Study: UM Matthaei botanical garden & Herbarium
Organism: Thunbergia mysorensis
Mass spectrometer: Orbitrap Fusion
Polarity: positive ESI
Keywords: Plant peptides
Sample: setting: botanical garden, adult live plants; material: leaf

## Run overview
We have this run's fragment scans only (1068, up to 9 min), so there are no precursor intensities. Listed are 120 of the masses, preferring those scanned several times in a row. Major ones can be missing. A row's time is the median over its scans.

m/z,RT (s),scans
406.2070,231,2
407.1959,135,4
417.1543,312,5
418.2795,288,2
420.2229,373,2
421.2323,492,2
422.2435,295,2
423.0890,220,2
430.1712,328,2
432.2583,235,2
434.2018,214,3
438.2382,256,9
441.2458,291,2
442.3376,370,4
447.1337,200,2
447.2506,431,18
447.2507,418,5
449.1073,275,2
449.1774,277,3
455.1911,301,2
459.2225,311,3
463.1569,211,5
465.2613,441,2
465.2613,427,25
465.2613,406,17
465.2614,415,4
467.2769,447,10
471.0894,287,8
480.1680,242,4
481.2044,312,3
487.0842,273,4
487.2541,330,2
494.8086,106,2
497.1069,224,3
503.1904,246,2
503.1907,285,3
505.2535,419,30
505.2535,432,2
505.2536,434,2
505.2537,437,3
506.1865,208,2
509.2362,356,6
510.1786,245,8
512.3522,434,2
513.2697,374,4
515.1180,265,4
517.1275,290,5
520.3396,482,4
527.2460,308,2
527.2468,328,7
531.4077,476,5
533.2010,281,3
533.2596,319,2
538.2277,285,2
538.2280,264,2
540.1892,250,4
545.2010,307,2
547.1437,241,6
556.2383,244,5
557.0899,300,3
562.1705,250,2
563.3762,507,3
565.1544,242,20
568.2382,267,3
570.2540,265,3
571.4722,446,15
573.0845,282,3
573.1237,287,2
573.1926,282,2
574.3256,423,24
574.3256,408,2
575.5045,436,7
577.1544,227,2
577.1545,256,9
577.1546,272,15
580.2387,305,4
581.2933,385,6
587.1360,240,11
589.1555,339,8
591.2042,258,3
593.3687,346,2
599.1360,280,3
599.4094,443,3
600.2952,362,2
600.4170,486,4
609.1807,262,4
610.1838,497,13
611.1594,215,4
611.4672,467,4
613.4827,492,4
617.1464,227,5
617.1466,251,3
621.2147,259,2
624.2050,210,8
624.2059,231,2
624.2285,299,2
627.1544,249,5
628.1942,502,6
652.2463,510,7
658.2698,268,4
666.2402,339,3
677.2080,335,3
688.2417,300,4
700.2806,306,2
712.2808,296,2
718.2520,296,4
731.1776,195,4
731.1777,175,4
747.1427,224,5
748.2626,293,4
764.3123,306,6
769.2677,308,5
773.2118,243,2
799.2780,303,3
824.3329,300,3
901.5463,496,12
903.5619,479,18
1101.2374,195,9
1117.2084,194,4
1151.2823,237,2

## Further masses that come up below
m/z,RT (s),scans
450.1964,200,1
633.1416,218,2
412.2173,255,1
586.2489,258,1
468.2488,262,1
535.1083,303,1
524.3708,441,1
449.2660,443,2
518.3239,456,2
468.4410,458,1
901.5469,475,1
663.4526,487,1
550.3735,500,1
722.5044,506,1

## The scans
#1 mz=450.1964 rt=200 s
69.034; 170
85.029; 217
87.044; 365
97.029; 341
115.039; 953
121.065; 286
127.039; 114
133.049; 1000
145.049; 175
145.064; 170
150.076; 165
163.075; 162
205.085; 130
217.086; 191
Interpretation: [M+NH4]+ of C19H28O11: osmanthuside H, OCC1(O)COC(OCC2OC(OCCc3ccc(O)cc3)C(O)C(O)C2O)C1O, or an isomer much like it.
Peak assignments:
  m/z 217.086 C13H13O3+
  m/z 205.085 C12H13O3+
  m/z 163.075 C10H11O2+
  m/z 150.076 C5H12NO4+
  m/z 145.064 C10H9O+
  m/z 145.049 C6H9O4+
  m/z 133.049 C5H9O4+
  m/z 127.039 C6H7O3+
  m/z 121.065 C8H9O+
  m/z 115.039 C5H7O3+
  m/z 97.029 C5H5O2+
  m/z 87.044 C4H7O2+
  m/z 85.029 C4H5O2+
  m/z 69.034 C4H5O+

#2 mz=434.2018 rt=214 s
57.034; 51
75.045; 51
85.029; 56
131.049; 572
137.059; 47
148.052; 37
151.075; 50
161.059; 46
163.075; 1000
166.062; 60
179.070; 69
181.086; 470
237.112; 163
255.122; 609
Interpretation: Tentatively COc1cc(C=CCO)ccc1OC(CO)COC1OC(CO)C(O)C(O)C1O or a related isomer (C19H28O10, [M+NH4]+).
Peak assignments:
  m/z 255.122 C13H19O5+ (C6H13NO5 lost)
  m/z 237.112 C13H17O4+ (C6H15NO6 lost)
  m/z 181.086 C10H13O3+
  m/z 179.070 C10H11O3+
  m/z 163.075 C10H11O2+
  m/z 161.059 C10H9O2+
  m/z 151.075 C9H11O2+
  m/z 137.059 C8H9O2+
  m/z 131.049 C9H7O+
  m/z 85.029 C4H5O2+
  m/z 75.045 C3H7O2+
  m/z 57.034 C3H5O+
Candidates for C19H28O10 [M+NH4]+, with the chance of each:
  28% COc1cc(C=CCO)ccc1OC(CO)COC1OC(CO)C(O)C(O)C1O
  13% COc1cc(C=CCOC(CO)COC2OC(CO)C(O)C(O)C2O)ccc1O
  59% not listed

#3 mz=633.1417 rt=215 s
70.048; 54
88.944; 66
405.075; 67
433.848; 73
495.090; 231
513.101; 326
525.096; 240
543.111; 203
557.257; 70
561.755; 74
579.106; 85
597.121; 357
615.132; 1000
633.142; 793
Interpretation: [M+Na]+ of C27H30O16; probably Luteolin 6-C-glucoside 8-C-arabinoside, O=c1cc(-c2ccc(O)c(O)c2)oc2c(C3OC(CO)C(O)C(O)C3O)c(O)c(C3OC(CO)C(O)C(O)C3O)c(O)c12 or a near isomer.
Peak assignments:
  m/z 633.142 precursor
  m/z 615.132 C27H28NaO15+ (H2O lost)
  m/z 543.111 C24H24NaO13+ (C3H6O3 lost)
  m/z 513.101 C23H22NaO12+ (C4H8O4 lost)
  m/z 495.090 C23H20NaO11+ (C4H10O5 lost)
Candidates for C27H30O16 [M+Na]+, with the chance of each:
  29% Luteolin 6-C-glucoside 8-C-arabinoside, O=c1cc(-c2ccc(O)c(O)c2)oc2c(C3OC(CO)C(O)C(O)C3O)c(O)c(C3OC(CO)C(O)C(O)C3O)c(O)c12
  71% not listed

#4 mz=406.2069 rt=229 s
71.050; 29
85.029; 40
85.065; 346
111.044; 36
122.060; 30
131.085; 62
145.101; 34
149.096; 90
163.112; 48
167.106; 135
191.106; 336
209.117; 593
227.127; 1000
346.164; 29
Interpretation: Neutral formula C18H28O9 ([M+NH4]+); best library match 12:4+3O fatty acyl hexoside, SMILES C(=O)(O)CC1CCC(=O)C1CC=CCCOC1OC(CO)C(O)C(O)C1O. A positional isomer or stereoisomer could give the same spectrum.
Peak assignments:
  m/z 227.127 C12H19O4+ (C6H13NO5 lost)
  m/z 209.117 C12H17O3+ (C6H15NO6 lost)
  m/z 191.106 C12H15O2+
  m/z 167.106 C10H15O2+
  m/z 163.112 C11H15O+
  m/z 149.096 C10H13O+
  m/z 145.101 C11H13+
  m/z 131.085 C10H11+
  m/z 111.044 C6H7O2+
  m/z 85.065 C5H9O+
  m/z 85.029 C4H5O2+
  m/z 71.050 C4H7O+

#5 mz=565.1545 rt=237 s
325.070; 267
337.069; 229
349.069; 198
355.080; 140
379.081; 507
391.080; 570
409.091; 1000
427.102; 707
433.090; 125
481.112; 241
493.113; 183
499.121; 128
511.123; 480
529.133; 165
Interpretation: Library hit: Isoschaftoside; C26H28O14; [M+H]+; O=c1cc(-c2ccc(O)cc2)oc2c(C3OC(CO)C(O)C(O)C3O)c(O)c(C3OCC(O)C(O)C3O)c(O)c12. The spectrum does not separate it from Schaftoside (O=c1cc(-c2ccc(O)cc2)oc2c(C3OCC(O)C(O)C3O)c(O)c(C3OC(CO)C(O)C(O)C3O)c(O)c12).
Peak assignments:
  m/z 529.133 C26H25O12+ (2 H2O lost)
  m/z 511.123 C26H23O11+ (3 H2O lost)
  m/z 493.113 C26H21O10+
  m/z 481.112 C25H21O10+
  m/z 427.102 C22H19O9+ (C4H10O5 lost)
  m/z 355.080 C19H15O7+
  m/z 325.070 C18H13O6+

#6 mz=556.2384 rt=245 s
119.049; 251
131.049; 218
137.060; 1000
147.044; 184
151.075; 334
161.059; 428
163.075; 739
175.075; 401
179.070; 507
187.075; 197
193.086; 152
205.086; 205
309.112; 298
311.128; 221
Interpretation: Tentatively COc1cc(C(OC2OC(CO)C(O)C(O)C2O)C(CO)Oc2ccc(C=CCO)cc2OC)ccc1O or a related isomer (C26H34O12, [M+NH4]+).
Peak assignments:
  m/z 205.086 C12H13O3+
  m/z 193.086 C11H13O3+
  m/z 187.075 C12H11O2+
  m/z 179.070 C10H11O3+
  m/z 175.075 C11H11O2+
  m/z 163.075 C10H11O2+
  m/z 161.059 C10H9O2+
  m/z 151.075 C9H11O2+
  m/z 147.044 C9H7O2+
  m/z 137.060 C8H9O2+
  m/z 131.049 C9H7O+
  m/z 119.049 C8H7O+

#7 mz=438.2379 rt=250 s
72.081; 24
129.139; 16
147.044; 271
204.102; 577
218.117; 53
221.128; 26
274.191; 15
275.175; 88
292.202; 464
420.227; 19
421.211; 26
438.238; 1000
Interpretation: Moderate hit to Dicoumaroyl Spermidine, O=C(C=Cc1ccc(O)cc1)NCCCCNCCCNC(=O)C=Cc1ccc(O)cc1; C25H31N3O4 as [M+H]+. The formula is firmer than the structure.
Peak assignments:
  m/z 438.238 precursor
  m/z 421.211 C25H29N2O4+ (NH3 lost)
  m/z 420.227 C25H30N3O3+ (H2O lost)
  m/z 292.202 C16H26N3O2+ (C9H6O2 lost)
  m/z 275.175 C16H23N2O2+ (C9H9NO2 lost)
  m/z 274.191 C16H24N3O+ (C9H8O3 lost)
  m/z 221.128 C12H17N2O2+
  m/z 204.102 C12H14NO2+
  m/z 147.044 C9H7O2+
  m/z 129.139 C7H17N2+
  m/z 72.081 C4H10N+

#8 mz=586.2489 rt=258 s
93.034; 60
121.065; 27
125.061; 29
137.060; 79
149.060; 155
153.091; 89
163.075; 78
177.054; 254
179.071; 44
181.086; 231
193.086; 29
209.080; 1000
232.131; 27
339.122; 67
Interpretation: Tentatively Citrusin B, COc1cc(C(O)C(CO)Oc2c(OC)cc(C=CCO)cc2OC)ccc1OC1OC(CO)C(O)C(O)C1O or a related isomer (C27H36O13, [M+NH4]+).
Peak assignments:
  m/z 209.080 C11H13O4+
  m/z 181.086 C10H13O3+
  m/z 179.071 C10H11O3+
  m/z 177.054 C10H9O3+
  m/z 163.075 C10H11O2+
  m/z 153.091 C9H13O2+
  m/z 149.060 C9H9O2+
  m/z 137.060 C8H9O2+
  m/z 93.034 C6H5O+
Candidates for C27H36O13 [M+NH4]+, with the chance of each:
  30% Citrusin B, COc1cc(C(O)C(CO)Oc2c(OC)cc(C=CCO)cc2OC)ccc1OC1OC(CO)C(O)C(O)C1O
  11% Guaiacylglycerol beta-sinapyl ether 7-O-glucoside, COc1cc(C(OC2OC(CO)C(O)C(O)C2O)C(CO)Oc2c(OC)cc(C=CCO)cc2OC)ccc1O
  3% COc1cc(C(O)C(CO)Oc2c(OC)cc(C=CCOC3OC(CO)C(O)C(O)C3O)cc2OC)ccc1O
  56% not listed

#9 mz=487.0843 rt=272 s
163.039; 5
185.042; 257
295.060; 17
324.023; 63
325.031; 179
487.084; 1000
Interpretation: Tentatively Hyperoside, O=c1c(OC2OC(CO)C(O)C(O)C2O)c(-c2ccc(O)c(O)c2)oc2cc(O)cc(O)c12 or a related isomer (C21H20O12, [M+Na]+).
Peak assignments:
  m/z 487.084 precursor
  m/z 325.031 C15H10NaO7+ (C6H10O5 lost)
  m/z 324.023 C15H9NaO7+•
  m/z 295.060 C17H11O5+ (C4H9NaO7 lost)
  m/z 185.042 C6H10NaO5+

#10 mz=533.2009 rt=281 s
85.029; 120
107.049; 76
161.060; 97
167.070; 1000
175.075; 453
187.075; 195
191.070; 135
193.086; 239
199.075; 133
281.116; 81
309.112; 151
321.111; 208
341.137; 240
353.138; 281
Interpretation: Tentatively COc1cc(C2Oc3c(OC)cc(C=CCO)cc3C2COC2OC(CO)C(O)C(O)C2O)cc(OC)c1O or a related isomer (C27H34O12, [M+H-H2O]+).
Peak assignments:
  m/z 353.138 C21H21O5+ (C6H12O6 lost)
  m/z 341.137 C20H21O5+ (C7H12O6 lost)
  m/z 321.111 C20H17O4+
  m/z 309.112 C19H17O4+
  m/z 199.075 C13H11O2+
  m/z 193.086 C11H13O3+
  m/z 191.070 C11H11O3+
  m/z 187.075 C12H11O2+
  m/z 175.075 C11H11O2+
  m/z 167.070 C9H11O3+
  m/z 161.060 C10H9O2+
  m/z 107.049 C7H7O+
  m/z 85.029 C4H5O2+

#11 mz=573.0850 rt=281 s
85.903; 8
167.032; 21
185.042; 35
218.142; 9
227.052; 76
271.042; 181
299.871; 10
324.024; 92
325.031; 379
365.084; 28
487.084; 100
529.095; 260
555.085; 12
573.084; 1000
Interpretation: Formula C24H22O15, ion [M+Na]+. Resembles Quercetin 3-O-malonylglucoside (O=C(O)CC(=O)OCC1OC(Oc2c(-c3ccc(O)c(O)c3)oc3cc(O)cc(O)c3c2=O)C(O)C(O)C1O) but not peak for peak; possibly an isomer.
Peak assignments:
  m/z 573.084 precursor
  m/z 529.095 C23H22NaO13+ (CO2 lost)
  m/z 487.084 C21H20NaO12+ (C3H2O3 lost)
  m/z 325.031 C15H10NaO7+
  m/z 324.024 C15H9NaO7+•
  m/z 271.042 C9H12NaO8+
  m/z 185.042 C6H10NaO5+
  m/z 167.032 C6H8NaO4+

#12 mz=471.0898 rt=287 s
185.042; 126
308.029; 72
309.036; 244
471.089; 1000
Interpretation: [M+Na]+ of C21H20O11; probably Kaempferol-3-O-glucoside, O=c1c(OC2OC(CO)C(O)C(O)C2O)c(-c2ccc(O)cc2)oc2cc(O)cc(O)c12 or a near isomer. Class: Flavonoids.
Peak assignments:
  m/z 471.089 precursor
  m/z 309.036 C15H10NaO6+ (C6H10O5 lost)
  m/z 308.029 C15H9NaO6+•
  m/z 185.042 C6H10NaO5+

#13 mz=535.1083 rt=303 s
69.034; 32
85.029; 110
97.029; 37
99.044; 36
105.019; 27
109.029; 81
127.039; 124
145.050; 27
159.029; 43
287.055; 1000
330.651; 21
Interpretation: [M+H]+ of C24H22O14; probably UNII-Y21Y84KXUM, O=C(O)CC(=O)OCC1OC(Oc2c(-c3ccc(O)cc3)oc3cc(O)cc(O)c3c2=O)C(O)C(O)C1O or a near isomer.
Peak assignments:
  m/z 287.055 C15H11O6+
  m/z 159.029 C6H7O5+
  m/z 127.039 C6H7O3+
  m/z 109.029 C6H5O2+
  m/z 85.029 C4H5O2+

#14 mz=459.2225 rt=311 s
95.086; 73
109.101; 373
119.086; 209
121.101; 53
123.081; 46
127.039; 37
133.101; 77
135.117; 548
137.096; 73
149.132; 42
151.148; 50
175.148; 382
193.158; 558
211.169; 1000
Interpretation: Tentatively CC1=CC(=O)CC(C)(C)C1CCC(C)OC1OC(COC(=O)CC(=O)O)C(O)C(O)C1O or a related isomer (C22H34O10, [M+H]+). Class: Fatty Acyls.
Peak assignments:
  m/z 211.169 C13H23O2+
  m/z 193.158 C13H21O+
  m/z 175.148 C13H19+
  m/z 151.148 C11H19+
  m/z 149.132 C11H17+
  m/z 137.096 C9H13O+
  m/z 135.117 C10H15+
  m/z 133.101 C10H13+
  m/z 123.081 C8H11O+
  m/z 121.101 C9H13+
  m/z 119.086 C9H11+
  m/z 109.101 C8H13+
  m/z 95.086 C7H11+

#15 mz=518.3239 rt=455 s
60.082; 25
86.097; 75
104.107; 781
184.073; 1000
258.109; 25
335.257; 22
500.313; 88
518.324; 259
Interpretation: Fragments are those of a lysophosphatidylcholine. Mass fits LPC 18:3, C26H48NO7P, as [M+H]+.
Peak assignments:
  m/z 518.324 precursor
  m/z 500.313 C26H47NO6P+ (H2O lost)
  m/z 184.073 C5H15NO4P+
  m/z 104.107 C5H14NO+
  m/z 86.097 C5H12N+

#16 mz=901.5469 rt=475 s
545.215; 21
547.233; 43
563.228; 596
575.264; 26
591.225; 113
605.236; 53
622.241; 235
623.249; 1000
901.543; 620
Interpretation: Tentatively C=CC1=C(C)C2=NC1=CC1=NC(=C(CC)C1=CO)C=c1[nH]c3c(c1C)C(=O)C(O)(C(=O)OC)C=3C1=NC(=C2)C(C)C1CCC(=O)OCC=C(C)CCCC(C)CCCC(C)CCCC(C)C or a related isomer (C55H72N4O7, [M+H]+).
Peak assignments:
  m/z 901.543 precursor
  m/z 623.249 C35H35N4O7+
  m/z 622.241 C35H34N4O7+•
  m/z 591.225 C34H31N4O6+
  m/z 563.228 C33H31N4O5+
  m/z 547.233 C33H31N4O4+

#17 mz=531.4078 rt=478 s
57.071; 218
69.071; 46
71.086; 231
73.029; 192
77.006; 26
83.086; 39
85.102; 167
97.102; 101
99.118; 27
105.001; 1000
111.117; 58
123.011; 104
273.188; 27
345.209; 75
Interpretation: [M+H]+ of C30H58O5S; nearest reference CCCCCCCCCCCCOC(=O)CCSCCC(=O)OCCCCCCC(O)CCCCC, or a close isomer. Branching and double-bond position are not determined by this spectrum.
Peak assignments:
  m/z 345.209 C18H33O4S+ (C12H26O lost)
  m/z 273.188 C15H29O2S+
  m/z 123.011 C3H7O3S+
  m/z 111.117 C8H15+
  m/z 105.001 C3H5O2S+
  m/z 99.118 C7H15+
  m/z 97.102 C7H13+
  m/z 85.102 C6H13+
  m/z 83.086 C6H11+
  m/z 77.006 C2H5OS+
  m/z 73.029 C3H5O2+
  m/z 71.086 C5H11+

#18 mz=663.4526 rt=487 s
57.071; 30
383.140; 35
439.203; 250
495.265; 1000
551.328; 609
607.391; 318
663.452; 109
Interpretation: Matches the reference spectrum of Tris(2,4-di-tert-butylphenyl)phosphate. Formula C42H63O4P, ion [M+H]+, structure CC(C)(C)c1ccc(OP(=O)(Oc2ccc(C(C)(C)C)cc2C(C)(C)C)Oc2ccc(C(C)(C)C)cc2C(C)(C)C)c(C(C)(C)C)c1.
Peak assignments:
  m/z 663.452 precursor
  m/z 607.391 C38H56O4P+ (C4H8 lost)
  m/z 551.328 C34H48O4P+ (C8H16 lost)
  m/z 495.265 C30H40O4P+ (C12H24 lost)
  m/z 439.203 C26H32O4P+
  m/z 383.140 C22H24O4P+

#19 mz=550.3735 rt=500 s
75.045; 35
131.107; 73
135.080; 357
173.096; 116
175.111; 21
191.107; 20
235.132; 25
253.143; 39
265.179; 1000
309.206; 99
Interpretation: Tentatively CCCCOCCOCC(O)COc1ccc(C(C)(C)c2ccc(OCC(O)COCCCC)cc2)cc1 (C31H48O7, [M+NH4]+).
Peak assignments:
  m/z 309.206 C18H29O4+
  m/z 265.179 C16H25O3+
  m/z 173.096 C12H13O+
  m/z 135.080 C9H11O+
  m/z 131.107 C7H15O2+
Candidates for C31H48O7 [M+NH4]+, with the chance of each:
  65% CCCCOCCOCC(O)COc1ccc(C(C)(C)c2ccc(OCC(O)COCCCC)cc2)cc1
  3% CC(C)COCCOCC(O)COc1ccc(C(C)(C)c2ccc(OCC(O)COCC(C)C)cc2)cc1 (in silico)
  32% not listed

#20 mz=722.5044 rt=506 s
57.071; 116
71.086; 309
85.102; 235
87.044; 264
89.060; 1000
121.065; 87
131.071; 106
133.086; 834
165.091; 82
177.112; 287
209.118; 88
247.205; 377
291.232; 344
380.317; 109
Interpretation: Tentatively CCCCCCCCCc1ccc(OCCOCCOCCOCCOCCOCCOCCOCCOCCOCCOCCO)cc1 or a related isomer (C37H68O12, [M+NH4]+). Class: Phenol ethers.
Peak assignments:
  m/z 380.317 C23H42NO3+
  m/z 291.232 C19H31O2+
  m/z 247.205 C17H27O+
  m/z 209.118 C12H17O3+
  m/z 177.112 C8H17O4+
  m/z 165.091 C10H13O2+
  m/z 133.086 C6H13O3+
  m/z 131.071 C6H11O3+
  m/z 121.065 C8H9O+
  m/z 89.060 C4H9O2+
  m/z 87.044 C4H7O2+
  m/z 85.102 C6H13+
  m/z 71.086 C5H11+
  m/z 57.071 C4H9+
Candidates for C37H68O12 [M+NH4]+, with the chance of each:
  37% CCCCCCCCCc1ccc(OCCOCCOCCOCCOCCOCCOCCOCCOCCOCCOCCO)cc1
  11% CCCCCCC(C)(C)c1ccc(OCCOCCOCCOCCOCCOCCOCCOCCOCCOCCOCCO)cc1
  6% CCC(C)CCC(CC)c1ccc(OCCOCCOCCOCCOCCOCCOCCOCCOCCOCCOCCO)cc1
  46% not listed

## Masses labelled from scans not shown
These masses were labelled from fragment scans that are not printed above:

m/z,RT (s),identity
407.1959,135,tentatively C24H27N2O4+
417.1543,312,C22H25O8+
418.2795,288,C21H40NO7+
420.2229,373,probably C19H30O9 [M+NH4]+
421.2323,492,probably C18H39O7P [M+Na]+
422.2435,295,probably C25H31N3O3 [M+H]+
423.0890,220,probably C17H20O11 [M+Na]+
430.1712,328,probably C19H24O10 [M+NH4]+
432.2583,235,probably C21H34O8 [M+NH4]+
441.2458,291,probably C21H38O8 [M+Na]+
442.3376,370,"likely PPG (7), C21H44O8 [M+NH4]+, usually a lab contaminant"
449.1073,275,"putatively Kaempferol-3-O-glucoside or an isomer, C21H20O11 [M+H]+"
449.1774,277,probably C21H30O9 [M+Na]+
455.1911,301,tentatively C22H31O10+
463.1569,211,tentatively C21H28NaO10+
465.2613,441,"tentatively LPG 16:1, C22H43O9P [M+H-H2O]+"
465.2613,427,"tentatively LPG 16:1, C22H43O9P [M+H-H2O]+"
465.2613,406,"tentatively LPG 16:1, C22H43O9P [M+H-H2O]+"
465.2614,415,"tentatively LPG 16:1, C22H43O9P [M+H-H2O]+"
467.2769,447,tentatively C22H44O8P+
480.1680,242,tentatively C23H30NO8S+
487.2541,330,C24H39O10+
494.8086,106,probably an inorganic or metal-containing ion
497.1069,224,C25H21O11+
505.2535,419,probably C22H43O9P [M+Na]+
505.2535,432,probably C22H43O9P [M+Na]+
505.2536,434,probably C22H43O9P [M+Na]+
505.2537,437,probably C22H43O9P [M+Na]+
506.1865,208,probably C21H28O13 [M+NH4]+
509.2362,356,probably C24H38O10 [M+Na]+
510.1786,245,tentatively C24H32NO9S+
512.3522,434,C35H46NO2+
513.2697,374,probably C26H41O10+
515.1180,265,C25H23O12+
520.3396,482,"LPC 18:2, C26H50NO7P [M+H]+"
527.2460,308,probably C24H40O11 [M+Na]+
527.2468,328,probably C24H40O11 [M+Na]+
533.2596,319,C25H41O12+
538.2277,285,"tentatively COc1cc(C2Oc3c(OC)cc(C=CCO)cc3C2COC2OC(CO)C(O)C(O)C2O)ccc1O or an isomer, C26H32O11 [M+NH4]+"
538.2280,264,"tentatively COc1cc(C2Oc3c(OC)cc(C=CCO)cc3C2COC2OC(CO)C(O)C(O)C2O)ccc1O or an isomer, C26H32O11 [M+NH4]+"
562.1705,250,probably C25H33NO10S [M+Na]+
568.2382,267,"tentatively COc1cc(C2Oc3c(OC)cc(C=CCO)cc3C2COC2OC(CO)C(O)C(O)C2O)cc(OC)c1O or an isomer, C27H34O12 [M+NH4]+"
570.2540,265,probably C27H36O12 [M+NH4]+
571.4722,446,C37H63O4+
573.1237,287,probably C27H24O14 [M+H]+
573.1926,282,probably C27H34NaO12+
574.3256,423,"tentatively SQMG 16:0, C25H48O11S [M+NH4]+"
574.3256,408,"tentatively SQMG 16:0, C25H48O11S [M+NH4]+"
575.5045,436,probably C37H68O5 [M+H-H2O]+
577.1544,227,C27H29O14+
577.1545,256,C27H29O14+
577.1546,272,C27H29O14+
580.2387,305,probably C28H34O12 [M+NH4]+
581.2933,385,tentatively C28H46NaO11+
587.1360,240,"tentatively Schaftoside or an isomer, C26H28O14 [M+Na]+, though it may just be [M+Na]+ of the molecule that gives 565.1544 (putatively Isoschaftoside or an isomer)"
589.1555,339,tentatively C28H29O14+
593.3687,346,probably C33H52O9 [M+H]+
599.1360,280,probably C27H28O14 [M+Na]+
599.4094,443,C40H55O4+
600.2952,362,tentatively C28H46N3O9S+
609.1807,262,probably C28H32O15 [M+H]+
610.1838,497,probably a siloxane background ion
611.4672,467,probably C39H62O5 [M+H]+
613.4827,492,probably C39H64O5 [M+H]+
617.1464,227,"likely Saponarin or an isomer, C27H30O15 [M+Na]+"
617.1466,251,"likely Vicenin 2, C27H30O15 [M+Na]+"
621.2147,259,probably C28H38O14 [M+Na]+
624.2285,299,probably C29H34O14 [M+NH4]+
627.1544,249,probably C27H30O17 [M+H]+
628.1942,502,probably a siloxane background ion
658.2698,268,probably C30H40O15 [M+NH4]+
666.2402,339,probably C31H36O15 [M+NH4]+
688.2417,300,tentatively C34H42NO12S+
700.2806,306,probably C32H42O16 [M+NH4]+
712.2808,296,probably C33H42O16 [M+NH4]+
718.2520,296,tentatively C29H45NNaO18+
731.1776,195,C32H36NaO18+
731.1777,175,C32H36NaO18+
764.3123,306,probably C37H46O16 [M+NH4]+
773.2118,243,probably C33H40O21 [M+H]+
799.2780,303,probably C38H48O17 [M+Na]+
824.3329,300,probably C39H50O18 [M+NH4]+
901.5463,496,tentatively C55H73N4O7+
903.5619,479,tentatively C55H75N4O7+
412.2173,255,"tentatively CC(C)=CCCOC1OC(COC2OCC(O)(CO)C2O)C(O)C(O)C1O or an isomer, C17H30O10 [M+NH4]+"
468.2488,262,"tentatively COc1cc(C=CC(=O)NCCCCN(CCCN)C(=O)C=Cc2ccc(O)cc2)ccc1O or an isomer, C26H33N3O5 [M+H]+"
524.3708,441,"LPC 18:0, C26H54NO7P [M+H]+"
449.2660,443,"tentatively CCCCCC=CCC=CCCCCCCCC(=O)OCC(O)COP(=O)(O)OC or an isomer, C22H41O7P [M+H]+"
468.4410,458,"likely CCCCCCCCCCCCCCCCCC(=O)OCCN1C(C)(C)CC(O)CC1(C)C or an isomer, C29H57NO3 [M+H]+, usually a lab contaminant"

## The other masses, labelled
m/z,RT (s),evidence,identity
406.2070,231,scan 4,"putatively 12:4+3O fatty acyl hexoside or an isomer, C18H28O9 [M+NH4]+"
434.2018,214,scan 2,"tentatively COc1cc(C=CCO)ccc1OC(CO)COC1OC(CO)C(O)C(O)C1O or an isomer, C19H28O10 [M+NH4]+"
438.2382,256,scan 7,"tentatively Dicoumaroyl Spermidine or an isomer, C25H31N3O4 [M+H]+"
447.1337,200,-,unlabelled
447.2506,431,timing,probably [M+H-2H2O]+ of the molecule that gives 465.2613 (tentatively LPG 16:1)
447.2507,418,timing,probably [M+H-2H2O]+ of the molecule that gives 465.2614 (tentatively LPG 16:1)
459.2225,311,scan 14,"tentatively CC1=CC(=O)CC(C)(C)C1CCC(C)OC1OC(COC(=O)CC(=O)O)C(O)C(O)C1O or an isomer, C22H34O10 [M+H]+"
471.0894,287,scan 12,"likely Kaempferol-3-O-glucoside or an isomer, C21H20O11 [M+Na]+"
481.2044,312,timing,probably [M+Na]+ of the molecule that gives 459.2225 (C22H34O10)
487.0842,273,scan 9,"tentatively Hyperoside or an isomer, C21H20O12 [M+Na]+"
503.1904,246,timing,probably [M+H-2H2O]+ of the molecule that gives 556.2383 (C26H34O12)
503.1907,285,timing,probably [M+H-H2O]+ of the molecule that gives 538.2277 (C26H32O11)
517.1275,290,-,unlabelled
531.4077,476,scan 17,"tentatively CCCCCCCCCCCCOC(=O)CCSCCC(=O)OCCCCCCC(O)CCCCC or an isomer, C30H58O5S [M+H]+, usually a lab contaminant"
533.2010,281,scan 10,"tentatively COc1cc(C2Oc3c(OC)cc(C=CCO)cc3C2COC2OC(CO)C(O)C(O)C2O)cc(OC)c1O or an isomer, C27H34O12 [M+H-H2O]+"
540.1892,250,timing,probably [M+H]+ of the molecule that gives 562.1705 (C25H33NO10S)
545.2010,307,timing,probably [M+H-H2O]+ of the molecule that gives 580.2387 (C28H34O12)
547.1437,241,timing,probably [M+H-H2O]+ of the molecule that gives 565.1544 (putatively Isoschaftoside or an isomer)
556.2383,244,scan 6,"tentatively COc1cc(C(OC2OC(CO)C(O)C(O)C2O)C(CO)Oc2ccc(C=CCO)cc2OC)ccc1O or an isomer, C26H34O12 [M+NH4]+"
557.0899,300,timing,probably [M+Na]+ of the molecule that gives 535.1083 (likely UNII-Y21Y84KXUM or an isomer)
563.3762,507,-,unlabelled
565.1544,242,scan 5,"putatively Isoschaftoside or an isomer, C26H28O14 [M+H]+"
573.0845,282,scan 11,"tentatively Quercetin 3-O-malonylglucoside or an isomer, C24H22O15 [M+Na]+"
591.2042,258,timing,probably [M+Na]+ of the molecule that gives 586.2489 (tentatively Citrusin B or an isomer)
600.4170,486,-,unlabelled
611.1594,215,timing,probably [M+H]+ of the molecule that gives 633.1416 (likely Luteolin 6-C-glucoside 8-C-arabinoside or an isomer)
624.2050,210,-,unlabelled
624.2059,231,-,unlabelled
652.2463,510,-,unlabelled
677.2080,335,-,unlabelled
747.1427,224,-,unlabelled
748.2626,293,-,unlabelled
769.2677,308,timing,probably [M+Na]+ of the molecule that gives 764.3123 (C37H46O16)
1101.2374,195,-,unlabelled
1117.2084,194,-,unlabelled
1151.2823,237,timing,probably [2M+Na]+ of the molecule that gives 565.1544 (putatively Isoschaftoside or an isomer)
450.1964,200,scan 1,"osmanthuside H or an isomer, C19H28O11 [M+NH4]+"
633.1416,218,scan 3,"likely Luteolin 6-C-glucoside 8-C-arabinoside or an isomer, C27H30O16 [M+Na]+"
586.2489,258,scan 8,"tentatively Citrusin B or an isomer, C27H36O13 [M+NH4]+"
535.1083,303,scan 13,"likely UNII-Y21Y84KXUM or an isomer, C24H22O14 [M+H]+"
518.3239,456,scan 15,"LPC 18:3, C26H48NO7P [M+H]+"
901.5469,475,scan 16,"tentatively C=CC1=C(C)C2=NC1=CC1=NC(=C(CC)C1=CO)C=c1[nH]c3c(c1C)C(=O)C(O)(C(=O)OC)C=3C1=NC(=C2)C(C)C1CCC(=O)OCC=C(C)CCCC(C)CCCC(C)CCCC(C)C or an isomer, C55H72N4O7 [M+H]+"
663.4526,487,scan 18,"putatively Tris(2,4-di-tert-butylphenyl)phosphate, C42H63O4P [M+H]+, usually a lab contaminant"
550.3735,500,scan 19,"tentatively CCCCOCCOCC(O)COc1ccc(C(C)(C)c2ccc(OCC(O)COCCCC)cc2)cc1, C31H48O7 [M+NH4]+, usually a lab contaminant"
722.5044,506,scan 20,"tentatively CCCCCCCCCc1ccc(OCCOCCOCCOCCOCCOCCOCCOCCOCCOCCOCCO)cc1 or an isomer, C37H68O12 [M+NH4]+, usually a lab contaminant"

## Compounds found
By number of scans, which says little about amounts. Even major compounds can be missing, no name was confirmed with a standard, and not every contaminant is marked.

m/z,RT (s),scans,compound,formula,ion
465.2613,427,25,tentatively LPG 16:1,C22H43O9P,[M+H-H2O]+
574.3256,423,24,tentatively SQMG 16:0,C25H48O11S,[M+NH4]+
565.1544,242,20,putatively Isoschaftoside or an isomer,C26H28O14,[M+H]+
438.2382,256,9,tentatively Dicoumaroyl Spermidine or an isomer,C25H31N3O4,[M+H]+
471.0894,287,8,likely Kaempferol-3-O-glucoside or an isomer,C21H20O11,[M+Na]+
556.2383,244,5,tentatively COc1cc(C(OC2OC(CO)C(O)C(O)C2O)C(CO)Oc2ccc(C=CCO)cc2OC)ccc1O or an isomer,C26H34O12,[M+NH4]+
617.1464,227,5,likely Saponarin or an isomer,C27H30O15,[M+Na]+
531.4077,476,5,"tentatively CCCCCCCCCCCCOC(=O)CCSCCC(=O)OCCCCCCC(O)CCCCC or an isomer, usually a lab contaminant",C30H58O5S,[M+H]+
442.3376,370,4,"likely PPG (7), usually a lab contaminant",C21H44O8,[M+NH4]+
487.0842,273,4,tentatively Hyperoside or an isomer,C21H20O12,[M+Na]+
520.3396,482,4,LPC 18:2,C26H50NO7P,[M+H]+
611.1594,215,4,likely Luteolin 6-C-glucoside 8-C-arabinoside or an isomer,C27H30O16,probably [M+H]+
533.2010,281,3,tentatively COc1cc(C2Oc3c(OC)cc(C=CCO)cc3C2COC2OC(CO)C(O)C(O)C2O)cc(OC)c1O or an isomer,C27H34O12,[M+H-H2O]+
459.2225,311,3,tentatively CC1=CC(=O)CC(C)(C)C1CCC(C)OC1OC(COC(=O)CC(=O)O)C(O)C(O)C1O or an isomer,C22H34O10,[M+H]+
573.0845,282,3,tentatively Quercetin 3-O-malonylglucoside or an isomer,C24H22O15,[M+Na]+
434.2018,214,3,tentatively COc1cc(C=CCO)ccc1OC(CO)COC1OC(CO)C(O)C(O)C1O or an isomer,C19H28O10,[M+NH4]+
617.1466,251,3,likely Vicenin 2,C27H30O15,[M+Na]+
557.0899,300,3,likely UNII-Y21Y84KXUM or an isomer,C24H22O14,probably [M+Na]+
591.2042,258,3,tentatively Citrusin B or an isomer,C27H36O13,probably [M+Na]+
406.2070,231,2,putatively 12:4+3O fatty acyl hexoside or an isomer,C18H28O9,[M+NH4]+
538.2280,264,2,tentatively COc1cc(C2Oc3c(OC)cc(C=CCO)cc3C2COC2OC(CO)C(O)C(O)C2O)ccc1O or an isomer,C26H32O11,[M+NH4]+
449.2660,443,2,tentatively CCCCCC=CCC=CCCCCCCCC(=O)OCC(O)COP(=O)(O)OC or an isomer,C22H41O7P,[M+H]+
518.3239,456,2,LPC 18:3,C26H48NO7P,[M+H]+
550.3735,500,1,"tentatively CCCCOCCOCC(O)COc1ccc(C(C)(C)c2ccc(OCC(O)COCCCC)cc2)cc1, usually a lab contaminant",C31H48O7,[M+NH4]+
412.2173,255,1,tentatively CC(C)=CCCOC1OC(COC2OCC(O)(CO)C2O)C(O)C(O)C1O or an isomer,C17H30O10,[M+NH4]+
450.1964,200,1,osmanthuside H or an isomer,C19H28O11,[M+NH4]+
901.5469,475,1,tentatively C=CC1=C(C)C2=NC1=CC1=NC(=C(CC)C1=CO)C=c1[nH]c3c(c1C)C(=O)C(O)(C(=O)OC)C=3C1=NC(=C2)C(C)C1CCC(=O)OCC=C(C)CCCC(C)CCCC(C)CCCC(C)C or an isomer,C55H72N4O7,[M+H]+
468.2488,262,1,tentatively COc1cc(C=CC(=O)NCCCCN(CCCN)C(=O)C=Cc2ccc(O)cc2)ccc1O or an isomer,C26H33N3O5,[M+H]+
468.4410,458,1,"likely CCCCCCCCCCCCCCCCCC(=O)OCCN1C(C)(C)CC(O)CC1(C)C or an isomer, usually a lab contaminant",C29H57NO3,[M+H]+
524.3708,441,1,LPC 18:0,C26H54NO7P,[M+H]+
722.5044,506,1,"tentatively CCCCCCCCCc1ccc(OCCOCCOCCOCCOCCOCCOCCOCCOCCOCCOCCO)cc1 or an isomer, usually a lab contaminant",C37H68O12,[M+NH4]+
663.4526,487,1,"putatively Tris(2,4-di-tert-butylphenyl)phosphate, usually a lab contaminant",C42H63O4P,[M+H]+